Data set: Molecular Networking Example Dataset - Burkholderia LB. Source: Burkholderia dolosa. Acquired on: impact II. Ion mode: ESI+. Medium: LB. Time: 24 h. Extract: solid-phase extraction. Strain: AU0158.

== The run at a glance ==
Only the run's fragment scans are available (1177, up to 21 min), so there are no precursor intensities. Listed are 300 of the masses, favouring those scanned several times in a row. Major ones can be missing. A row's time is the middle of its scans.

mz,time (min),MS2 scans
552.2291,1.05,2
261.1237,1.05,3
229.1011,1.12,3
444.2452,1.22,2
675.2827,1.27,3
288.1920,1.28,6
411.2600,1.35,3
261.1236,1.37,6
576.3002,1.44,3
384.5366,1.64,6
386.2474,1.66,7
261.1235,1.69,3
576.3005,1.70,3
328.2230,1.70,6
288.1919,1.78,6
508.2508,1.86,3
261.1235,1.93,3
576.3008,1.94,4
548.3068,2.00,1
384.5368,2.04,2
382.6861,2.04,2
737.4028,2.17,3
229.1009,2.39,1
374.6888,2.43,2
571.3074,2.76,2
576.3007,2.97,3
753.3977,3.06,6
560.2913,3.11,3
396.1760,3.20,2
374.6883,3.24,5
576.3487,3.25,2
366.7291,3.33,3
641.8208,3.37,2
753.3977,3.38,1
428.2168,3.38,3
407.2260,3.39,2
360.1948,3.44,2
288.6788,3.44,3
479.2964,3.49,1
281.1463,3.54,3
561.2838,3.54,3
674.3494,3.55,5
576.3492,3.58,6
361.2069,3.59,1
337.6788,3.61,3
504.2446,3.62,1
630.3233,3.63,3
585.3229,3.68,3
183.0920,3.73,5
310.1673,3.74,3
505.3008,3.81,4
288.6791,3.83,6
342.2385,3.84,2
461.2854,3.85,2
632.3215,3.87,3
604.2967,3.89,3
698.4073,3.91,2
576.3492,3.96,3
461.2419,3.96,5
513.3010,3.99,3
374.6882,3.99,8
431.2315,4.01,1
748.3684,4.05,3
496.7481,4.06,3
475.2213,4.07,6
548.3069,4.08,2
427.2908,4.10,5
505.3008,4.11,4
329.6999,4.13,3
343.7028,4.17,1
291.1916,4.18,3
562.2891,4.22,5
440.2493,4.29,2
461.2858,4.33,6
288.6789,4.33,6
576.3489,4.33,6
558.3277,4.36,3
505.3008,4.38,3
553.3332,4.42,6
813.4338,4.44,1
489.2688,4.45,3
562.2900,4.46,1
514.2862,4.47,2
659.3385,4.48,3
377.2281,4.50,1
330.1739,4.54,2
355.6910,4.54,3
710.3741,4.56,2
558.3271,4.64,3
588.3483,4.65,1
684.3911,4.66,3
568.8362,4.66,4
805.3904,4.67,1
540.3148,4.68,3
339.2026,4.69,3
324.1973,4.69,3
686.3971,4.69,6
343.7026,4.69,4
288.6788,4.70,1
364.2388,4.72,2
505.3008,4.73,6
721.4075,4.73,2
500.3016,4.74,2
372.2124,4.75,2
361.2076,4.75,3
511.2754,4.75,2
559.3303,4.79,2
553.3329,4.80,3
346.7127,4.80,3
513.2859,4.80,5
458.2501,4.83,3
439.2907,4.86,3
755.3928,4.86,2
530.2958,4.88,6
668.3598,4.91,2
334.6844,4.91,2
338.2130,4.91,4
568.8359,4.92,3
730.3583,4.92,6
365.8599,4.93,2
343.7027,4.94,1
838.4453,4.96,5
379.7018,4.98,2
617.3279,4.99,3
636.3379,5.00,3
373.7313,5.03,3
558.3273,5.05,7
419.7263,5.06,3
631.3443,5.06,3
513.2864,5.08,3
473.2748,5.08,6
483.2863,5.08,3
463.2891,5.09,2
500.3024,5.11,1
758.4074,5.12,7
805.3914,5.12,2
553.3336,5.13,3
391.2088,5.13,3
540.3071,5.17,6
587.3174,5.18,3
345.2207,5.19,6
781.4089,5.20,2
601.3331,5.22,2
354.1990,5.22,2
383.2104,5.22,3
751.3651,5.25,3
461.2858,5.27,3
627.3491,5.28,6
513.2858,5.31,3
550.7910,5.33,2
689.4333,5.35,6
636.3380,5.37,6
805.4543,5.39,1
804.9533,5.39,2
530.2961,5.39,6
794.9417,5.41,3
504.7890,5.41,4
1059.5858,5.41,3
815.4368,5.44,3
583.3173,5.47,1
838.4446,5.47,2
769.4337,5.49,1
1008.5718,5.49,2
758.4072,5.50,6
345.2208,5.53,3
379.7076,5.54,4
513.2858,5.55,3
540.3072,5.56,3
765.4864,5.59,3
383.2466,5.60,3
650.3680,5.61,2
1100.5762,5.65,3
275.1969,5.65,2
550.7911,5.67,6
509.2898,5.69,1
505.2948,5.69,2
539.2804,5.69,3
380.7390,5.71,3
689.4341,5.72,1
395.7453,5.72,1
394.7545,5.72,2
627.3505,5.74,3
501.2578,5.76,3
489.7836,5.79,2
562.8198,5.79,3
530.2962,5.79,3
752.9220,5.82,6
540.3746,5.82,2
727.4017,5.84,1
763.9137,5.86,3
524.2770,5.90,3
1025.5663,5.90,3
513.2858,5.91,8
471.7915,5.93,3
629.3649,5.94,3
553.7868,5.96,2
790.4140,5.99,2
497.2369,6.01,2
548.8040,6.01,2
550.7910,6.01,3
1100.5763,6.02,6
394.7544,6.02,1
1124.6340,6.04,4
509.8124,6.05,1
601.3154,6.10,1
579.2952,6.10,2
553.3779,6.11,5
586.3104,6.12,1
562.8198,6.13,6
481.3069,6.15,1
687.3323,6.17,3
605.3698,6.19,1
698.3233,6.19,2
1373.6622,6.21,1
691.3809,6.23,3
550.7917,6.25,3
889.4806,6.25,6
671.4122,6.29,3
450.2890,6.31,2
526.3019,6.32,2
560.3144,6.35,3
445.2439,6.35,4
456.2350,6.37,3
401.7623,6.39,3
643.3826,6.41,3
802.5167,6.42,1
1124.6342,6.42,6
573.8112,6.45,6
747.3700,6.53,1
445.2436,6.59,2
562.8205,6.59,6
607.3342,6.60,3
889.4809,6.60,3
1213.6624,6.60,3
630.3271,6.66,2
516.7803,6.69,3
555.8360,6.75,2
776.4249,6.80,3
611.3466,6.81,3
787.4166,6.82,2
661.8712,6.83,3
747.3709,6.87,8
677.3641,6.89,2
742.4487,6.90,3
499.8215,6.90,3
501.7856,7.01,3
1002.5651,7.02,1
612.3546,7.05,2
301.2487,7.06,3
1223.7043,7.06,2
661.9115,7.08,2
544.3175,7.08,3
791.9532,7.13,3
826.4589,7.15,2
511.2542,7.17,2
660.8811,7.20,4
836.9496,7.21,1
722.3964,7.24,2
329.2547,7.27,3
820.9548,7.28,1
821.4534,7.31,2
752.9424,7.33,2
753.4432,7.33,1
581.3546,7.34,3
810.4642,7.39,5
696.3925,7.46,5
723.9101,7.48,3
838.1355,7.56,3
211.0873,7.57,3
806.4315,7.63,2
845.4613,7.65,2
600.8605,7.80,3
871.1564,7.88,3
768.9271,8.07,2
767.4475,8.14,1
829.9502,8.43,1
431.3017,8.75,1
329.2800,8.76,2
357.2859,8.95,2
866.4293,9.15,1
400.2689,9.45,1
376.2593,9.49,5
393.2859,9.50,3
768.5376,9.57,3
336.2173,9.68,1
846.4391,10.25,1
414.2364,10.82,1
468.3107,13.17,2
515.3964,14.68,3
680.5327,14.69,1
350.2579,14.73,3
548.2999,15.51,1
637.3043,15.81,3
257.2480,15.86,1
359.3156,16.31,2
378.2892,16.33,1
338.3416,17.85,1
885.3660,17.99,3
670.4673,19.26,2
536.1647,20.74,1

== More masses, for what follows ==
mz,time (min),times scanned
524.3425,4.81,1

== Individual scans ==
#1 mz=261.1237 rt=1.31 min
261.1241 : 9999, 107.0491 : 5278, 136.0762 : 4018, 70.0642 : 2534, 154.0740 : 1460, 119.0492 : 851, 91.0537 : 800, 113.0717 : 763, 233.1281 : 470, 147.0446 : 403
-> [M+H]+ of cyclo(tyrosyl-prolyl) (C14H16N2O3); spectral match. Oc1ccc(CC2N=C(O)C3CCCN3C2=O)cc1. (Organic acids and derivatives > Carboxylic acids and derivatives).
Peaks:
  91.0537 C7H7+ benzyl/tropylium
  107.0491 C7H7O+ hydroxybenzyl
  113.0717 C5H9N2O+ (C9H8O2 lost)
  119.0492 C8H7O+ (C6H10N2O2 lost)
  136.0762 C8H10NO+ tyrosine immonium
  147.0446 C9H7O2+ (C5H10N2O lost)
  154.0740 C7H10N2O2+•
  233.1281 C13H17N2O2+ (CO lost)
  261.1241 precursor

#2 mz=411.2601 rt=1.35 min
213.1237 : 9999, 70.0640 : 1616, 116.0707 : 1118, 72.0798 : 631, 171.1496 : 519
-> Likely CC(C)C(N)C(=O)NC(C(=O)N1CCCC1C(=O)N1CCCC1C(=O)O)C(C)C or a close isomer (C20H34N4O5, [M+H]+). (p = 0.76). Class: Polypeptides.
Peaks:
  116.0707 C5H10NO2+
  171.1496 C9H19N2O+
  213.1237 C10H17N2O3+ (C10H18N2O2 lost)

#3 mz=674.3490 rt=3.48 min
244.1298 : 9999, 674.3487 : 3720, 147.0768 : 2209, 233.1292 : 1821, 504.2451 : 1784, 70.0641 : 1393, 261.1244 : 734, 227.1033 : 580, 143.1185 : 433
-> Tentatively CC(N)C(=O)NC(C(=O)N1CCCC1C(=O)NC(Cc1ccc(O)cc1)C(=O)N1CCCC1C(=O)NC(CCC(N)=O)C(=O)O)C(C)C or a related isomer (C32H47N7O9, [M+H]+). (p = 0.52).
Peaks:
  143.1185 C7H15N2O+
  147.0768 C5H11N2O3+
  233.1292 C13H17N2O2+
  261.1244 C14H17N2O3+
  504.2451 C24H34N5O7+ (C8H14N2O2 lost)
  674.3487 precursor

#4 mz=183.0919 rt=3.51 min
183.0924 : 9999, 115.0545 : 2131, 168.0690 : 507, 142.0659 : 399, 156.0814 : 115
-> Harman, Cc1nccc2c1[nH]c1ccccc12; C12H10N2, [M+H]+. No standard was run. (p = 0.92). Class: Harmala alkaloids.
Peaks:
  115.0545 C9H7+ (C3H4N2 lost)
  142.0659 C10H8N+ (C2H3N lost)
  156.0814 C11H10N+ (HCN lost)
  168.0690 C11H8N2+•
  183.0924 precursor
Ranked candidates for C12H10N2 [M+H]+:
  Harman, Cc1nccc2c1[nH]c1ccccc12: 92%
  none of these: 8%

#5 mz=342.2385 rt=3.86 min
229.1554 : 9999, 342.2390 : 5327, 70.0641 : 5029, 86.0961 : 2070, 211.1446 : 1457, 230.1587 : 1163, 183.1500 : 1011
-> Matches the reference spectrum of diprotin A. Formula C17H31N3O4, ion [M+H]+, structure CCC(C)C(N)C(=O)N1CCCC1C(=O)NC(C(=O)O)C(C)CC. No standard was run, so an isomer is possible. Class: Organic acids and derivatives / Carboxylic acids and derivatives.
Peaks:
  86.0961 C5H12N+
  183.1500 C10H19N2O+ (C7H13NO3 lost)
  211.1446 C11H19N2O2+ (C6H13NO2 lost)
  229.1554 C11H21N2O3+ (C6H11NO lost)
  342.2390 precursor

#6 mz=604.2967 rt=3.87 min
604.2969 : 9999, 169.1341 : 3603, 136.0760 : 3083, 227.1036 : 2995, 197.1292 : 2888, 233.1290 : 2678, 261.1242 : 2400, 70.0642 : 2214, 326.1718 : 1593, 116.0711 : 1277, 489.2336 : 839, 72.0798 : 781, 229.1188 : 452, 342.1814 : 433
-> Likely beta-casochemotide-1, CC(C)C(NC(=O)C1CCCN1C(=O)C(N)Cc1ccc(O)cc1)C(=O)NC(CCC(=O)O)C(=O)N1CCCC1C(=O)O or a close isomer (C29H41N5O9, [M+H]+). (p = 0.76). Class: Polypeptides.
Peaks:
  116.0711 C5H10NO2+
  136.0760 C8H10NO+
  169.1341 C9H17N2O+
  197.1292 C10H17N2O2+
  227.1036 C10H15N2O4+
  229.1188 C10H17N2O4+
  233.1290 C13H17N2O2+
  261.1242 C14H17N2O3+
  326.1718 C15H24N3O5+
  342.1814 C19H24N3O3+
  489.2336 C24H33N4O7+ (C5H9NO2 lost)
  604.2969 precursor

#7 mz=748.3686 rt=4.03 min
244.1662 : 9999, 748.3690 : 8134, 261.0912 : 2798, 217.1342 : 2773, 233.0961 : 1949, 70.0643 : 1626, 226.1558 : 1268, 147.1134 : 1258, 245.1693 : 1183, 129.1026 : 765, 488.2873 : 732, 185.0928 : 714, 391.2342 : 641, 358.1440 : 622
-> Likely CSCCC(NC(=O)C(N)CCC(=O)O)C(=O)N1CCCC1C(=O)NC(Cc1ccccc1)C(=O)N1CCCC1C(=O)NC(CCCCN)C(=O)O or a close isomer (C35H53N7O9S, [M+H]+). (p = 0.76). Class: Polypeptides.
Peaks:
  70.0643 C4H8N+
  129.1026 C6H13N2O+
  147.1134 C6H15N2O2+
  185.0928 C8H13N2O3+
  217.1342 C13H17N2O+
  226.1558 C11H20N3O2+
  244.1662 C11H22N3O3+

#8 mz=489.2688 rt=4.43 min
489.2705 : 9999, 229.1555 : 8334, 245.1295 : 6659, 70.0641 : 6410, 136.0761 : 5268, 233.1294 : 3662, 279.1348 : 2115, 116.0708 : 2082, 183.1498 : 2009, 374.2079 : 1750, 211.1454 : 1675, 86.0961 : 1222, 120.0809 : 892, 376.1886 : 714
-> Tentatively CC(C)CC(N)C(=O)N1CCCC1C(=O)NC(Cc1ccc(O)cc1)C(=O)N1CCCC1C(=O)O or a related isomer (C25H36N4O6, [M+H]+). (p = 0.52). Class: Polypeptides.
Peaks:
  86.0961 C5H12N+
  116.0708 C5H10NO2+
  120.0809 C8H10N+
  136.0761 C8H10NO+
  183.1498 C10H19N2O+
  211.1454 C11H19N2O2+
  229.1555 C11H21N2O3+
  233.1294 C13H17N2O2+
  245.1295 C14H17N2O2+
  279.1348 C14H19N2O4+
  374.2079 C20H28N3O4+ (C5H9NO2 lost)
  489.2705 precursor
Ranked candidates for C25H36N4O6 [M+H]+:
  CC(C)CC(N)C(=O)N1CCCC1C(=O)NC(Cc1ccc(O)cc1)C(=O)N1CCCC1C(=O)O: 11%
  none of these: 89%

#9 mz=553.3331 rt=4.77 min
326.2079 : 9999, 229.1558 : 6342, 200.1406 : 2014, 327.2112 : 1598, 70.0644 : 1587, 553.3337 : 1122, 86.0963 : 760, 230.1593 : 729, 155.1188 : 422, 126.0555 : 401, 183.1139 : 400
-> Tentatively CCC(C)C(NC(=O)C(N)CC(N)=O)C(=O)N1CCCC1C(=O)N1CCCC1C(=O)NC(CC(C)C)C(=O)O or a related isomer (C26H44N6O7, [M+H]+). (p = 0.53). Class: Polypeptides.
Peaks:
  70.0644 C4H8N+
  86.0963 C5H12N+
  126.0555 C6H8NO2+
  155.1188 C8H15N2O+
  183.1139 C9H15N2O2+
  200.1406 C9H18N3O2+
  229.1558 C11H21N2O3+
  326.2079 C16H28N3O4+
  553.3337 precursor

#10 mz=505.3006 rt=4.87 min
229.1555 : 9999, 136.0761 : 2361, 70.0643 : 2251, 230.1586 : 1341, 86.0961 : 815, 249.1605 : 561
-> Tentatively CCC(C)C(NC(=O)C1CCCN1C(=O)C(NC(=O)C(N)Cc1ccc(O)cc1)C(C)CC)C(=O)O or a related isomer (C26H40N4O6, [M+H]+). (p = 0.53).
Peaks:
  70.0643 C4H8N+
  86.0961 C5H12N+
  136.0761 C8H10NO+
  229.1555 C11H21N2O3+
  249.1605 C14H21N2O2+

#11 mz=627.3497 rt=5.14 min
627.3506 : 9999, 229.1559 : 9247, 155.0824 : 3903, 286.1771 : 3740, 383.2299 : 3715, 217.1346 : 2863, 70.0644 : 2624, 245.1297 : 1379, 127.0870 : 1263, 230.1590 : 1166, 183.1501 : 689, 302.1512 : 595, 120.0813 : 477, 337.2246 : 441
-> Likely Isoleucine, L-prolyl-phenylalanyl-prolylglycyl-prolyl-, CCC(C)C(NC(=O)C1CCCN1C(=O)CNC(=O)C1CCCN1C(=O)C(Cc1ccccc1)NC(=O)C1CCCN1)C(=O)O or a close isomer (C32H46N6O7, [M+H]+). (p = 0.71). Class: Polypeptides.
Peaks:
  70.0644 C4H8N+
  120.0813 C8H10N+
  127.0870 C6H11N2O+
  155.0824 C7H11N2O2+
  183.1501 C10H19N2O+
  217.1346 C13H17N2O+
  229.1559 C11H21N2O3+
  245.1297 C14H17N2O2+
  286.1771 C13H24N3O4+
  302.1512 C16H20N3O3+
  337.2246 C17H29N4O3+
  383.2299 C18H31N4O5+
  627.3506 precursor

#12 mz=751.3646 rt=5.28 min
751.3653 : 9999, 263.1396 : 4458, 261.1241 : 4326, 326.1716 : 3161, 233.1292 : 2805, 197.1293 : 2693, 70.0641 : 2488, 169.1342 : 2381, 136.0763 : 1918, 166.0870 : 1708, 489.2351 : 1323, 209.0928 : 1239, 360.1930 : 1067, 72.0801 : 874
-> Likely CC(C)C(NC(=O)C1CCCN1C(=O)C(N)Cc1ccc(O)cc1)C(=O)NC(CCC(=O)O)C(=O)N1CCCC1C(=O)NC(Cc1ccccc1)C(=O)O or a close isomer (C38H50N6O10, [M+H]+). (p = 0.71).
Peaks:
  72.0801 C4H10N+
  136.0763 C8H10NO+
  166.0870 C9H12NO2+
  169.1342 C9H17N2O+
  197.1293 C10H17N2O2+
  209.0928 C10H13N2O3+
  233.1292 C13H17N2O2+
  261.1241 C14H17N2O3+
  263.1396 C14H19N2O3+
  326.1716 C15H24N3O5+
  360.1930 C19H26N3O4+
  489.2351 C24H33N4O7+
  751.3653 precursor

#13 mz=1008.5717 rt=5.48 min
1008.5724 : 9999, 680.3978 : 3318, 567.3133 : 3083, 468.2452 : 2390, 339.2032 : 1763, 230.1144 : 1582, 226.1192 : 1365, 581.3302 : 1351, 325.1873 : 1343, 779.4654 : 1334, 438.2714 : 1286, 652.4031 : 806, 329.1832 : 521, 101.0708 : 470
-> Tentatively CCC(C)C(NC(=O)C(CCC(=O)O)NC(=O)C(CC(C)C)NC(=O)C(CCC(N)=O)NC(=O)C1CCCN1C(=O)C(N)C(C)C)C(=O)NC(C(=O)N1CCCC1C(=O)NC(CC(N)=O)C(=O)O)C(C)C or a related isomer (C46H77N11O14, [M+H]+). (p = 0.51).
Peaks:
  101.0708 C4H9N2O+
  226.1192 C10H16N3O3+
  1008.5724 precursor
Ranked candidates for C46H77N11O14 [M+H]+:
  CCC(C)C(NC(=O)C(CCC(=O)O)NC(=O)C(CC(C)C)NC(=O)C(CCC(N)=O)NC(=O)C1CCCN1C(=O)C(N)C(C)C)C(=O)NC(C(=O)N1CCCC1C(=O)NC(CC(N)=O)C(=O)O)C(C)C: 26%
  none of these: 74%

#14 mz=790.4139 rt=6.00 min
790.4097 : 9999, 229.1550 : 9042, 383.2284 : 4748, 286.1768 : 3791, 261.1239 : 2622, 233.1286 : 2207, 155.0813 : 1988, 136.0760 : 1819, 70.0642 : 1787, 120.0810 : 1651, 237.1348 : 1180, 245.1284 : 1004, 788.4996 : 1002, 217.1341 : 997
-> Likely CCC(C)C(NC(=O)C1CCCN1C(=O)CNC(=O)C1CCCN1C(=O)C(Cc1ccccc1)NC(=O)C1CCCN1C(=O)C(N)Cc1ccc(O)cc1)C(=O)O or a close isomer (C41H55N7O9, [M+H]+). (p = 0.72).
Peaks:
  120.0810 C8H10N+
  136.0760 C8H10NO+
  155.0813 C7H11N2O2+
  217.1341 C13H17N2O+
  229.1550 C11H21N2O3+
  233.1286 C13H17N2O2+
  245.1284 C14H17N2O2+
  261.1239 C14H17N2O3+
  790.4097 precursor

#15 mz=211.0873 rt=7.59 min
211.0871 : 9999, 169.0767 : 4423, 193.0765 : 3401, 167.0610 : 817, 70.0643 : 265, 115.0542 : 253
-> Likely 1-acetyl beta carboline, CC(=O)c1nccc2c1[nH]c1ccccc12 (C13H10N2O, [M+H]+). (p = 0.74).
Peaks:
  115.0542 C9H7+ (C4H4N2O lost)
  167.0610 C11H7N2+ (C2H4O lost)
  169.0767 C11H9N2+ (C2H2O lost)
  193.0765 C13H9N2+ (H2O lost)
  211.0871 precursor
Ranked candidates for C13H10N2O [M+H]+:
  1-acetyl beta carboline, CC(=O)c1nccc2c1[nH]c1ccccc12: 74%
  1-(3H-benzo[e]benzimidazol-2-yl)ethanone, CC(=O)c1nc2c(ccc3ccccc32)[nH]1: 5%
  none of these: 21%

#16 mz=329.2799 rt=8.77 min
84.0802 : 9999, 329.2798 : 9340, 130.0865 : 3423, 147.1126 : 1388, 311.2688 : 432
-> Tentatively Lauroyl Lysine, CCCCCCCCCCCC(=O)NCCCCC(N)C(=O)O or a related isomer (C18H36N2O3, [M+H]+). (p = 0.64). Class: Carboxylic acids and derivatives.
Peaks:
  84.0802 C5H10N+
  130.0865 C6H12NO2+ (C12H25NO lost)
  147.1126 C6H15N2O2+ (C12H22O lost)
  311.2688 C18H35N2O2+ (H2O lost)
  329.2798 precursor

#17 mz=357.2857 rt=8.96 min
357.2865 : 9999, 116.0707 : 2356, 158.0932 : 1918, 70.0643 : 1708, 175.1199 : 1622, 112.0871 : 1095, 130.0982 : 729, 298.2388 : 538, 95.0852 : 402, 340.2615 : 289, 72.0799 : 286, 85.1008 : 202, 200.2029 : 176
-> Tentatively Arg-C12:0, CCCCCCCCCCCC(=O)NC(CCCNC(=N)N)C(=O)O or a related isomer (C18H36N4O3, [M+H]+). (p = 0.68). Class: Carboxylic acids and derivatives.
Peaks:
  70.0643 C4H8N+
  72.0799 C4H10N+
  85.1008 C6H13+
  95.0852 C7H11+
  112.0871 C5H10N3+
  116.0707 C5H10NO2+
  130.0982 C5H12N3O+
  158.0932 C6H12N3O2+ (C12H25NO lost)
  175.1199 C6H15N4O2+ (C12H22O lost)
  298.2388 C17H32NO3+ (CH5N3 lost)
  340.2615 C18H34N3O3+ (NH3 lost)
  357.2865 precursor

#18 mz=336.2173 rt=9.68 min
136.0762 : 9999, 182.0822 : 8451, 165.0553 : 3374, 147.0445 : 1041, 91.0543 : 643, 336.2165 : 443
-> Neutral formula C19H29NO4 ([M+H]+); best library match C10:0 N-Acyl Tyrosine, SMILES CCCCCCCCCC(=O)NC(Cc1ccc(O)cc1)C(=O)O. (Organic acids and derivatives / Carboxylic acids and derivatives).
Peaks:
  91.0543 C7H7+ benzyl/tropylium
  136.0762 C8H10NO+ tyrosine immonium
  147.0445 C9H7O2+ (C10H23NO2 lost)
  165.0553 C9H9O3+ (C10H21NO lost)
  182.0822 C9H12NO3+ (C10H18O lost)
  336.2165 precursor

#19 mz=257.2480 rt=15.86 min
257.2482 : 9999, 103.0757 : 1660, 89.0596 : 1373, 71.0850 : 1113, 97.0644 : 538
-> Tentatively Ethyl myristate, CCCCCCCCCCCCCC(=O)OCC or a related isomer (C16H32O2, [M+H]+). (p = 0.52).
Peaks:
  71.0850 C5H11+ (C11H22O2 lost)
  97.0644 C6H9O+
  103.0757 C5H11O2+ (C11H22 lost)
  257.2482 precursor
Ranked candidates for C16H32O2 [M+H]+:
  Ethyl myristate, CCCCCCCCCCCCCC(=O)OCC: 34%
  Palmitic acid, CCCCCCCCCCCCCCCC(=O)O: 8%
  Dodecyl butyrate, CCCCCCCCCCCCOC(=O)CCC: 3%
  none of these: 55%

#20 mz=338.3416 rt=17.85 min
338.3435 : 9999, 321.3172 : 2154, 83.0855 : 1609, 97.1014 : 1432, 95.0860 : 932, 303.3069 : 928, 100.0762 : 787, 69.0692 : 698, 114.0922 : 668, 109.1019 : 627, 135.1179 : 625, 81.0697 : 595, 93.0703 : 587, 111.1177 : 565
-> Tentatively the lipid FA 22:1 amide (C22H43NO, [M+H]+). (p = 0.55).
Peaks:
  69.0692 C5H9+
  81.0697 C6H9+
  83.0855 C6H11+
  93.0703 C7H9+
  95.0860 C7H11+
  97.1014 C7H13+
  100.0762 C5H10NO+
  109.1019 C8H13+
  111.1177 C8H15+
  114.0922 C6H12NO+
  135.1179 C10H15+
  321.3172 C22H41O+ (NH3 lost)
  338.3435 precursor

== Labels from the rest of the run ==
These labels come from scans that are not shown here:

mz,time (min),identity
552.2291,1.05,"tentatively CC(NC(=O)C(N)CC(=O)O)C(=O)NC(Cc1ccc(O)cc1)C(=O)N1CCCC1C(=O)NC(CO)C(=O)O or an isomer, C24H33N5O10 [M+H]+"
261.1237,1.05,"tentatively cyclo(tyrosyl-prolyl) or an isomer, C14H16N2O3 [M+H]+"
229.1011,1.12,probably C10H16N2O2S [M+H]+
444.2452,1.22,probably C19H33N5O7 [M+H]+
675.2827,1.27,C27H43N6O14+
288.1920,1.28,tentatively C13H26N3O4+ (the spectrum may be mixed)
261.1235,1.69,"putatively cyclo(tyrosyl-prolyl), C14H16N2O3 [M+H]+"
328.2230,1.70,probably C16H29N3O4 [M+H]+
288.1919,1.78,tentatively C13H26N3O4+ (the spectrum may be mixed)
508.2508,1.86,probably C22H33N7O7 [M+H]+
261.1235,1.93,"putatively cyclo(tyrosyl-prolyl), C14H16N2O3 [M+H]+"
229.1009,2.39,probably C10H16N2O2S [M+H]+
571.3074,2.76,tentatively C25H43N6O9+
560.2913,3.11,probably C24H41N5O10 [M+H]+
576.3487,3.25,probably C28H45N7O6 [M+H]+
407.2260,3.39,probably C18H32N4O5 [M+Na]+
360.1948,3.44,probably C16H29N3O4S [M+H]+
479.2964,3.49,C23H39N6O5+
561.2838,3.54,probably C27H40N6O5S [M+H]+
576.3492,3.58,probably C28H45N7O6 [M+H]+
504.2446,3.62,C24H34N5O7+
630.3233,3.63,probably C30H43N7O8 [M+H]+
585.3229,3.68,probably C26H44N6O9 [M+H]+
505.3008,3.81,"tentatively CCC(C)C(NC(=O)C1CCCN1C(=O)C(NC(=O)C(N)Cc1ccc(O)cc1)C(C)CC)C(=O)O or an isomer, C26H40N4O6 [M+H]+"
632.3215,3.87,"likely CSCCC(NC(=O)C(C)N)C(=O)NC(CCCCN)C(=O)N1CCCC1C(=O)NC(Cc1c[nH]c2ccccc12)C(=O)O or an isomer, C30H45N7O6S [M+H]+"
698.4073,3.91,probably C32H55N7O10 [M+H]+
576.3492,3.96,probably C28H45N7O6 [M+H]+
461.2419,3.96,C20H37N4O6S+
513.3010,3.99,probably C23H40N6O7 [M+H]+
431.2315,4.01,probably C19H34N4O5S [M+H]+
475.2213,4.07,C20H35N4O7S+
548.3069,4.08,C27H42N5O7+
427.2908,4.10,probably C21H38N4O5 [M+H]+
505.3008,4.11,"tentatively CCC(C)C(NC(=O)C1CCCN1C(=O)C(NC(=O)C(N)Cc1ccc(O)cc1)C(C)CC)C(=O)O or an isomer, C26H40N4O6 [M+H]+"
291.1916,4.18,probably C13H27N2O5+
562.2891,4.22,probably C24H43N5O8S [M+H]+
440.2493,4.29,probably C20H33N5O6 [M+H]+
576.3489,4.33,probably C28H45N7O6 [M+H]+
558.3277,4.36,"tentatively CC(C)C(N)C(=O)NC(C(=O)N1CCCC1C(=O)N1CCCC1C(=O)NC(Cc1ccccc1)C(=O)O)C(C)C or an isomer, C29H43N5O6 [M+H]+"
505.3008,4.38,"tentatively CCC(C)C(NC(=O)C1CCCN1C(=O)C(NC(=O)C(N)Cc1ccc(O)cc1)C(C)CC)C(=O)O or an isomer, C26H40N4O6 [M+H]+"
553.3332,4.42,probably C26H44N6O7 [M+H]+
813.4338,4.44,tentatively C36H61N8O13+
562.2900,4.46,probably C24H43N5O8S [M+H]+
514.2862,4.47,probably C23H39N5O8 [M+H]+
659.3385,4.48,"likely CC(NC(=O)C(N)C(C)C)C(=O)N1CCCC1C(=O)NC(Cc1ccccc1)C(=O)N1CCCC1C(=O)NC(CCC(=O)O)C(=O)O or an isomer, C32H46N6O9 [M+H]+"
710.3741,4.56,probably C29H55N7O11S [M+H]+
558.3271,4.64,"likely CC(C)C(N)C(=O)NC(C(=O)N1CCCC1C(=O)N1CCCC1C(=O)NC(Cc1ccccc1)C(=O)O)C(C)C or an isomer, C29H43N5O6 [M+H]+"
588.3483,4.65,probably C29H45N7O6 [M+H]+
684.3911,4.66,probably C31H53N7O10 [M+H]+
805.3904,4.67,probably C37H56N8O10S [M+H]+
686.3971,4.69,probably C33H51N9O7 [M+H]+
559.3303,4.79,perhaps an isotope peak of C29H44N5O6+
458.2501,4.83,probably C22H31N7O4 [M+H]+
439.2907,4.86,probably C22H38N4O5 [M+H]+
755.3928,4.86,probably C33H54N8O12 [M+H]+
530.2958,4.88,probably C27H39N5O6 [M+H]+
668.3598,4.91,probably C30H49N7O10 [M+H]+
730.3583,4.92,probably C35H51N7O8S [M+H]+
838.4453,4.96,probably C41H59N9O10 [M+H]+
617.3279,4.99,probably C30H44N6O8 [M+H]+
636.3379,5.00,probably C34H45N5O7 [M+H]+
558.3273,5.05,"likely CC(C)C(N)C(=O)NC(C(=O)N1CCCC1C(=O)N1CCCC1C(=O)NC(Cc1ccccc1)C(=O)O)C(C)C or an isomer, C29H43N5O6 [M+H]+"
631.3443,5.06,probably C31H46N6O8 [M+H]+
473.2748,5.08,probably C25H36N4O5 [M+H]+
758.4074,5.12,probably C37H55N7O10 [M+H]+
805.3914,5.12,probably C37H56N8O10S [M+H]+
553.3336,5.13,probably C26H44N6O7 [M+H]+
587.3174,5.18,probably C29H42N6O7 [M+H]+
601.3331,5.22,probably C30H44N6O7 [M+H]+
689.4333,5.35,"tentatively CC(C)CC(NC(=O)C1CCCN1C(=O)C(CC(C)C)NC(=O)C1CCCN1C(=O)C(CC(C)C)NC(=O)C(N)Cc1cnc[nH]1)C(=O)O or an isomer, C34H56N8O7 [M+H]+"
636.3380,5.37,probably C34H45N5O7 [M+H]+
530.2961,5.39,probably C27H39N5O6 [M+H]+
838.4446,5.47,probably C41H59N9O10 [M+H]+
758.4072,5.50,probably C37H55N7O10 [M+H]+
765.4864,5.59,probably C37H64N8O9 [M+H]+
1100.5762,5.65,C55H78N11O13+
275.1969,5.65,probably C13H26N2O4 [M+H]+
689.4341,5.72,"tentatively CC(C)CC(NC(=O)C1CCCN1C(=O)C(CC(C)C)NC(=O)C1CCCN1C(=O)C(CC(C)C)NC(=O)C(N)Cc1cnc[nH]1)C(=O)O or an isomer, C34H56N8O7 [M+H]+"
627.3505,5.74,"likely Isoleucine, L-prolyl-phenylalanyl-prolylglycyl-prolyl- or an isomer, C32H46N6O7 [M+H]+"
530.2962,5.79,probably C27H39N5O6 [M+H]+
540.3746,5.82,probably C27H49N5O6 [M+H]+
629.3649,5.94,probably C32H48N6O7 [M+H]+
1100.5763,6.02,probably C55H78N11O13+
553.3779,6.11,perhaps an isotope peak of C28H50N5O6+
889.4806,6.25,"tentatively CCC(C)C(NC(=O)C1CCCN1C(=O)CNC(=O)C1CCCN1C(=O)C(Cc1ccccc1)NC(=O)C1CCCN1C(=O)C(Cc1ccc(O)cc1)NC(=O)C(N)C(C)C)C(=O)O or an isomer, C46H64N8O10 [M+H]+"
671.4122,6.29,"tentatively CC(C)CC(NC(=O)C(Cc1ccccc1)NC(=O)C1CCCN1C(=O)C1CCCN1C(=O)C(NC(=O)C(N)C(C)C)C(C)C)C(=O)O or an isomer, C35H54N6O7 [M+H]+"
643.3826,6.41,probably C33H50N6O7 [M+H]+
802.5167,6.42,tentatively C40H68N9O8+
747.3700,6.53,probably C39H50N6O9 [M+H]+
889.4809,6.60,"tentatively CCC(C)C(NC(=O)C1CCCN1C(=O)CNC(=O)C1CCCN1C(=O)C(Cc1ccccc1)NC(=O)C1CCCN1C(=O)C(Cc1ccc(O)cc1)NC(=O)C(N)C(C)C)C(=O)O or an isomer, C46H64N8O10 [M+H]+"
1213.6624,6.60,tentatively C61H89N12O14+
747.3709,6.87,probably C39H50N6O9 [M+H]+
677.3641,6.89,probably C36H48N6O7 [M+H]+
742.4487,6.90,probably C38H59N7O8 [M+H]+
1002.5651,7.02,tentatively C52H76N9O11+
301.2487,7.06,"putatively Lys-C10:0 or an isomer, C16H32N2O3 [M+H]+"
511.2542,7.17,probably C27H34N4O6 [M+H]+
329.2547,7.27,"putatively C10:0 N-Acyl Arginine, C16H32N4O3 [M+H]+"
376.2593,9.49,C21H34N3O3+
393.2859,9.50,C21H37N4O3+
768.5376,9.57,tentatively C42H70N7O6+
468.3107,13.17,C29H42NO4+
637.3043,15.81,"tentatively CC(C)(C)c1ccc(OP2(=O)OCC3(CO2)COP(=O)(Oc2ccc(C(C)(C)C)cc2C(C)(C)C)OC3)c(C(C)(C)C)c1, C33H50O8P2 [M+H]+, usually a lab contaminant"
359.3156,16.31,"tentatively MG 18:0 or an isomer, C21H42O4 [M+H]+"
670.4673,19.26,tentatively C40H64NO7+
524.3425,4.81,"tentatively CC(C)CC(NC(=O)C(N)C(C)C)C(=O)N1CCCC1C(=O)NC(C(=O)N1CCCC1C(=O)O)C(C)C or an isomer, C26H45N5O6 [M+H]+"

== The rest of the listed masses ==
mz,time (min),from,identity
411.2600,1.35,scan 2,"likely CC(C)C(N)C(=O)NC(C(=O)N1CCCC1C(=O)N1CCCC1C(=O)O)C(C)C or an isomer, C20H34N4O5 [M+H]+"
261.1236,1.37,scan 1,"putatively cyclo(tyrosyl-prolyl), C14H16N2O3 [M+H]+"
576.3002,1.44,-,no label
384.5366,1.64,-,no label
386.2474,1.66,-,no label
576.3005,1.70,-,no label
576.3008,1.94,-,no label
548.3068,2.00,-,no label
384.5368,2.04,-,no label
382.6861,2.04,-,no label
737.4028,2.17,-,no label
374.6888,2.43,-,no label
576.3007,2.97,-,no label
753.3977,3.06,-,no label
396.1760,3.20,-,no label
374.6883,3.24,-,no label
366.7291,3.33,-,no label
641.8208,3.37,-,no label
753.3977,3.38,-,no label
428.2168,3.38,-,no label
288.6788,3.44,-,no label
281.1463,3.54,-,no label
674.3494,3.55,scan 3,"tentatively CC(N)C(=O)NC(C(=O)N1CCCC1C(=O)NC(Cc1ccc(O)cc1)C(=O)N1CCCC1C(=O)NC(CCC(N)=O)C(=O)O)C(C)C or an isomer, C32H47N7O9 [M+H]+"
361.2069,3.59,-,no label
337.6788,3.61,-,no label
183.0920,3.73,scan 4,"Harman, C12H10N2 [M+H]+"
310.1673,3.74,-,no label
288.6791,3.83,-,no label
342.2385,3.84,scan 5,"putatively diprotin A or an isomer, C17H31N3O4 [M+H]+"
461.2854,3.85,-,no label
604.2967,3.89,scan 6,"likely beta-casochemotide-1 or an isomer, C29H41N5O9 [M+H]+"
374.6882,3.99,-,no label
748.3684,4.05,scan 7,"likely CSCCC(NC(=O)C(N)CCC(=O)O)C(=O)N1CCCC1C(=O)NC(Cc1ccccc1)C(=O)N1CCCC1C(=O)NC(CCCCN)C(=O)O or an isomer, C35H53N7O9S [M+H]+"
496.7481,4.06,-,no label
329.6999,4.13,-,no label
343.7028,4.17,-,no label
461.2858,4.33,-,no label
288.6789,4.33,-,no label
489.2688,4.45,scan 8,"tentatively CC(C)CC(N)C(=O)N1CCCC1C(=O)NC(Cc1ccc(O)cc1)C(=O)N1CCCC1C(=O)O or an isomer, C25H36N4O6 [M+H]+"
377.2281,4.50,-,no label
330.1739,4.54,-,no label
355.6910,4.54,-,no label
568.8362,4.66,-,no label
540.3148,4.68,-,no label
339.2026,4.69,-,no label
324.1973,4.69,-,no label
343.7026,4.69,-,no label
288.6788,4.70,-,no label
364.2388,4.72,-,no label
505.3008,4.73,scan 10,"tentatively CCC(C)C(NC(=O)C1CCCN1C(=O)C(NC(=O)C(N)Cc1ccc(O)cc1)C(C)CC)C(=O)O or an isomer, C26H40N4O6 [M+H]+"
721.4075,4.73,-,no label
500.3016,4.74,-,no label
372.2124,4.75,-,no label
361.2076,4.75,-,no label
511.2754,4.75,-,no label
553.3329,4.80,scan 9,"tentatively CCC(C)C(NC(=O)C(N)CC(N)=O)C(=O)N1CCCC1C(=O)N1CCCC1C(=O)NC(CC(C)C)C(=O)O or an isomer, C26H44N6O7 [M+H]+"
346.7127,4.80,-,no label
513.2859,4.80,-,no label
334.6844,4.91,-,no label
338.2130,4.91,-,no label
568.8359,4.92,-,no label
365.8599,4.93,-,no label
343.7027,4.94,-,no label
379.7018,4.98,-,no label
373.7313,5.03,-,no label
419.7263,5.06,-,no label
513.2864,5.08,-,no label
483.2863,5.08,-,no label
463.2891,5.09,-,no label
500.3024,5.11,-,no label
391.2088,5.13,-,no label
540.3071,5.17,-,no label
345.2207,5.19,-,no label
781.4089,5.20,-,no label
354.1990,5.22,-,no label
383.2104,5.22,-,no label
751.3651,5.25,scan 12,"likely CC(C)C(NC(=O)C1CCCN1C(=O)C(N)Cc1ccc(O)cc1)C(=O)NC(CCC(=O)O)C(=O)N1CCCC1C(=O)NC(Cc1ccccc1)C(=O)O or an isomer, C38H50N6O10 [M+H]+"
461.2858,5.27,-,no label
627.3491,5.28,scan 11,"likely Isoleucine, L-prolyl-phenylalanyl-prolylglycyl-prolyl- or an isomer, C32H46N6O7 [M+H]+"
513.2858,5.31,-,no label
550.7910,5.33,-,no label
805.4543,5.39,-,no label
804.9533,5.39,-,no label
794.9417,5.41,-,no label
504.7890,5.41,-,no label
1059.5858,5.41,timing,probably [2M+H]+ of the molecule that gives 530.2961 (C27H39N5O6)
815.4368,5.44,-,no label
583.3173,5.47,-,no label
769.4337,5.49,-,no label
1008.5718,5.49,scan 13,"tentatively CCC(C)C(NC(=O)C(CCC(=O)O)NC(=O)C(CC(C)C)NC(=O)C(CCC(N)=O)NC(=O)C1CCCN1C(=O)C(N)C(C)C)C(=O)NC(C(=O)N1CCCC1C(=O)NC(CC(N)=O)C(=O)O)C(C)C or an isomer, C46H77N11O14 [M+H]+"
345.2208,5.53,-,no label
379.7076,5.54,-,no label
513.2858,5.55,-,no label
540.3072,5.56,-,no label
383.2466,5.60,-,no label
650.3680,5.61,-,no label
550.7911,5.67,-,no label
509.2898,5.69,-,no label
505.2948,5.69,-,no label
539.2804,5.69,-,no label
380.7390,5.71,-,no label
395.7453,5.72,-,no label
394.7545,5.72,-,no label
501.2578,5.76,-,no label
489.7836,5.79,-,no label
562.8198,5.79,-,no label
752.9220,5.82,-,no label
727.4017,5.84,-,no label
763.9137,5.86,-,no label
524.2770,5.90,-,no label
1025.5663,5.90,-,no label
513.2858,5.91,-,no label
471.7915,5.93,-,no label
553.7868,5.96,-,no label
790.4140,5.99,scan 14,"likely CCC(C)C(NC(=O)C1CCCN1C(=O)CNC(=O)C1CCCN1C(=O)C(Cc1ccccc1)NC(=O)C1CCCN1C(=O)C(N)Cc1ccc(O)cc1)C(=O)O or an isomer, C41H55N7O9 [M+H]+"
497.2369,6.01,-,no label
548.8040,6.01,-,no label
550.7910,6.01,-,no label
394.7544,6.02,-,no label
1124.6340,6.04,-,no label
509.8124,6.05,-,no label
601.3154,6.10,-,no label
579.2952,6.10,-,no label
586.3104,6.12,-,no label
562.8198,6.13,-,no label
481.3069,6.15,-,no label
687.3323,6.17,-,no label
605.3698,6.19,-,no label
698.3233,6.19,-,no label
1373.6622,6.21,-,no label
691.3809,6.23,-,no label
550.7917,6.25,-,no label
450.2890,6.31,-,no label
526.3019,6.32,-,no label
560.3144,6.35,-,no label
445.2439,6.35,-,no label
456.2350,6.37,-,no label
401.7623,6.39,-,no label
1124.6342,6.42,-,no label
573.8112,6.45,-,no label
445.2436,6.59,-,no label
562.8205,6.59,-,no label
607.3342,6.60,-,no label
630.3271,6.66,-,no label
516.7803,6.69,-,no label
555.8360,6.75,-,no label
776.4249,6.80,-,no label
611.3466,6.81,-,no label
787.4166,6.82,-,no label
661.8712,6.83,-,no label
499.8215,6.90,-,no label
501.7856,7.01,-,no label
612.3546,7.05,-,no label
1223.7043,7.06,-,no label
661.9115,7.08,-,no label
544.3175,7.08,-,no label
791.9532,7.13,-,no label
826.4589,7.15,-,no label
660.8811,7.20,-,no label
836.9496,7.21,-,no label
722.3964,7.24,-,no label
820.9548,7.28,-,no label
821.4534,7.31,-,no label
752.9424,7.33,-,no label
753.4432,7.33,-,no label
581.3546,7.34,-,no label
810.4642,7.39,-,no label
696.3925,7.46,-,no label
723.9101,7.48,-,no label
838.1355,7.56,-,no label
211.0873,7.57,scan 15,"likely 1-acetyl beta carboline, C13H10N2O [M+H]+"
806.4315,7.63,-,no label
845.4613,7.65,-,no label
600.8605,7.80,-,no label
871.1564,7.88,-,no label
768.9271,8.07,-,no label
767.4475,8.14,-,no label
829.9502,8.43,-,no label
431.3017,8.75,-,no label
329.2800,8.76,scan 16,"tentatively Lauroyl Lysine or an isomer, C18H36N2O3 [M+H]+"
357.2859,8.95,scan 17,"tentatively Arg-C12:0 or an isomer, C18H36N4O3 [M+H]+"
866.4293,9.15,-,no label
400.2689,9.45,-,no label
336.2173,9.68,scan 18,"putatively C10:0 N-Acyl Tyrosine, C19H29NO4 [M+H]+"
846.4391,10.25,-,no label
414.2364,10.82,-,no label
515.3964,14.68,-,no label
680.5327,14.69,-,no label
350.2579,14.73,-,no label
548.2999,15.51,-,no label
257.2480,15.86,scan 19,"tentatively Ethyl myristate or an isomer, C16H32O2 [M+H]+"
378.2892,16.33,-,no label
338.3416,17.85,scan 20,"tentatively FA 22:1 amide, C22H43NO [M+H]+, usually a lab contaminant"
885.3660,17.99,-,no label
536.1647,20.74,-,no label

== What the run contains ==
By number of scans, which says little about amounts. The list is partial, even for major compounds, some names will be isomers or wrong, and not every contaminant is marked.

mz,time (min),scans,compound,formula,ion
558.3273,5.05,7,likely CC(C)C(N)C(=O)NC(C(=O)N1CCCC1C(=O)N1CCCC1C(=O)NC(Cc1ccccc1)C(=O)O)C(C)C or an isomer,C29H43N5O6,[M+H]+
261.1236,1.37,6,putatively cyclo(tyrosyl-prolyl),C14H16N2O3,[M+H]+
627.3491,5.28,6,"likely Isoleucine, L-prolyl-phenylalanyl-prolylglycyl-prolyl- or an isomer",C32H46N6O7,[M+H]+
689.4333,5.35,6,tentatively CC(C)CC(NC(=O)C1CCCN1C(=O)C(CC(C)C)NC(=O)C1CCCN1C(=O)C(CC(C)C)NC(=O)C(N)Cc1cnc[nH]1)C(=O)O or an isomer,C34H56N8O7,[M+H]+
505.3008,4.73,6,tentatively CCC(C)C(NC(=O)C1CCCN1C(=O)C(NC(=O)C(N)Cc1ccc(O)cc1)C(C)CC)C(=O)O or an isomer,C26H40N4O6,[M+H]+
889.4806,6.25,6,tentatively CCC(C)C(NC(=O)C1CCCN1C(=O)CNC(=O)C1CCCN1C(=O)C(Cc1ccccc1)NC(=O)C1CCCN1C(=O)C(Cc1ccc(O)cc1)NC(=O)C(N)C(C)C)C(=O)O or an isomer,C46H64N8O10,[M+H]+
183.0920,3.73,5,Harman,C12H10N2,[M+H]+
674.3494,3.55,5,tentatively CC(N)C(=O)NC(C(=O)N1CCCC1C(=O)NC(Cc1ccc(O)cc1)C(=O)N1CCCC1C(=O)NC(CCC(N)=O)C(=O)O)C(C)C or an isomer,C32H47N7O9,[M+H]+
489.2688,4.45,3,tentatively CC(C)CC(N)C(=O)N1CCCC1C(=O)NC(Cc1ccc(O)cc1)C(=O)N1CCCC1C(=O)O or an isomer,C25H36N4O6,[M+H]+
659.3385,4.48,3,likely CC(NC(=O)C(N)C(C)C)C(=O)N1CCCC1C(=O)NC(Cc1ccccc1)C(=O)N1CCCC1C(=O)NC(CCC(=O)O)C(=O)O or an isomer,C32H46N6O9,[M+H]+
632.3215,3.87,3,likely CSCCC(NC(=O)C(C)N)C(=O)NC(CCCCN)C(=O)N1CCCC1C(=O)NC(Cc1c[nH]c2ccccc12)C(=O)O or an isomer,C30H45N7O6S,[M+H]+
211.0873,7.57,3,likely 1-acetyl beta carboline,C13H10N2O,[M+H]+
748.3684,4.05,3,likely CSCCC(NC(=O)C(N)CCC(=O)O)C(=O)N1CCCC1C(=O)NC(Cc1ccccc1)C(=O)N1CCCC1C(=O)NC(CCCCN)C(=O)O or an isomer,C35H53N7O9S,[M+H]+
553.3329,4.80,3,tentatively CCC(C)C(NC(=O)C(N)CC(N)=O)C(=O)N1CCCC1C(=O)N1CCCC1C(=O)NC(CC(C)C)C(=O)O or an isomer,C26H44N6O7,[M+H]+
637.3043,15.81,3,"tentatively CC(C)(C)c1ccc(OP2(=O)OCC3(CO2)COP(=O)(Oc2ccc(C(C)(C)C)cc2C(C)(C)C)OC3)c(C(C)(C)C)c1, usually a lab contaminant",C33H50O8P2,[M+H]+
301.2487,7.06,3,putatively Lys-C10:0 or an isomer,C16H32N2O3,[M+H]+
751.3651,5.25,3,likely CC(C)C(NC(=O)C1CCCN1C(=O)C(N)Cc1ccc(O)cc1)C(=O)NC(CCC(=O)O)C(=O)N1CCCC1C(=O)NC(Cc1ccccc1)C(=O)O or an isomer,C38H50N6O10,[M+H]+
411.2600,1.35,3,likely CC(C)C(N)C(=O)NC(C(=O)N1CCCC1C(=O)N1CCCC1C(=O)O)C(C)C or an isomer,C20H34N4O5,[M+H]+
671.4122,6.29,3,tentatively CC(C)CC(NC(=O)C(Cc1ccccc1)NC(=O)C1CCCN1C(=O)C1CCCN1C(=O)C(NC(=O)C(N)C(C)C)C(C)C)C(=O)O or an isomer,C35H54N6O7,[M+H]+
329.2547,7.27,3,putatively C10:0 N-Acyl Arginine,C16H32N4O3,[M+H]+
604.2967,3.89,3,likely beta-casochemotide-1 or an isomer,C29H41N5O9,[M+H]+
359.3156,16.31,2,tentatively MG 18:0 or an isomer,C21H42O4,[M+H]+
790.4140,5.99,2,likely CCC(C)C(NC(=O)C1CCCN1C(=O)CNC(=O)C1CCCN1C(=O)C(Cc1ccccc1)NC(=O)C1CCCN1C(=O)C(N)Cc1ccc(O)cc1)C(=O)O or an isomer,C41H55N7O9,[M+H]+
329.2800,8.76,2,tentatively Lauroyl Lysine or an isomer,C18H36N2O3,[M+H]+
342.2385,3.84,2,putatively diprotin A or an isomer,C17H31N3O4,[M+H]+
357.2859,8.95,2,tentatively Arg-C12:0 or an isomer,C18H36N4O3,[M+H]+
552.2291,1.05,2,tentatively CC(NC(=O)C(N)CC(=O)O)C(=O)NC(Cc1ccc(O)cc1)C(=O)N1CCCC1C(=O)NC(CO)C(=O)O or an isomer,C24H33N5O10,[M+H]+
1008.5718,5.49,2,tentatively CCC(C)C(NC(=O)C(CCC(=O)O)NC(=O)C(CC(C)C)NC(=O)C(CCC(N)=O)NC(=O)C1CCCN1C(=O)C(N)C(C)C)C(=O)NC(C(=O)N1CCCC1C(=O)NC(CC(N)=O)C(=O)O)C(C)C or an isomer,C46H77N11O14,[M+H]+
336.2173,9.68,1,putatively C10:0 N-Acyl Tyrosine,C19H29NO4,[M+H]+
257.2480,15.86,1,tentatively Ethyl myristate or an isomer,C16H32O2,[M+H]+
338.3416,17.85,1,"tentatively FA 22:1 amide, usually a lab contaminant",C22H43NO,[M+H]+
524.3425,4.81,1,tentatively CC(C)CC(NC(=O)C(N)C(C)C)C(=O)N1CCCC1C(=O)NC(C(=O)N1CCCC1C(=O)O)C(C)C or an isomer,C26H45N5O6,[M+H]+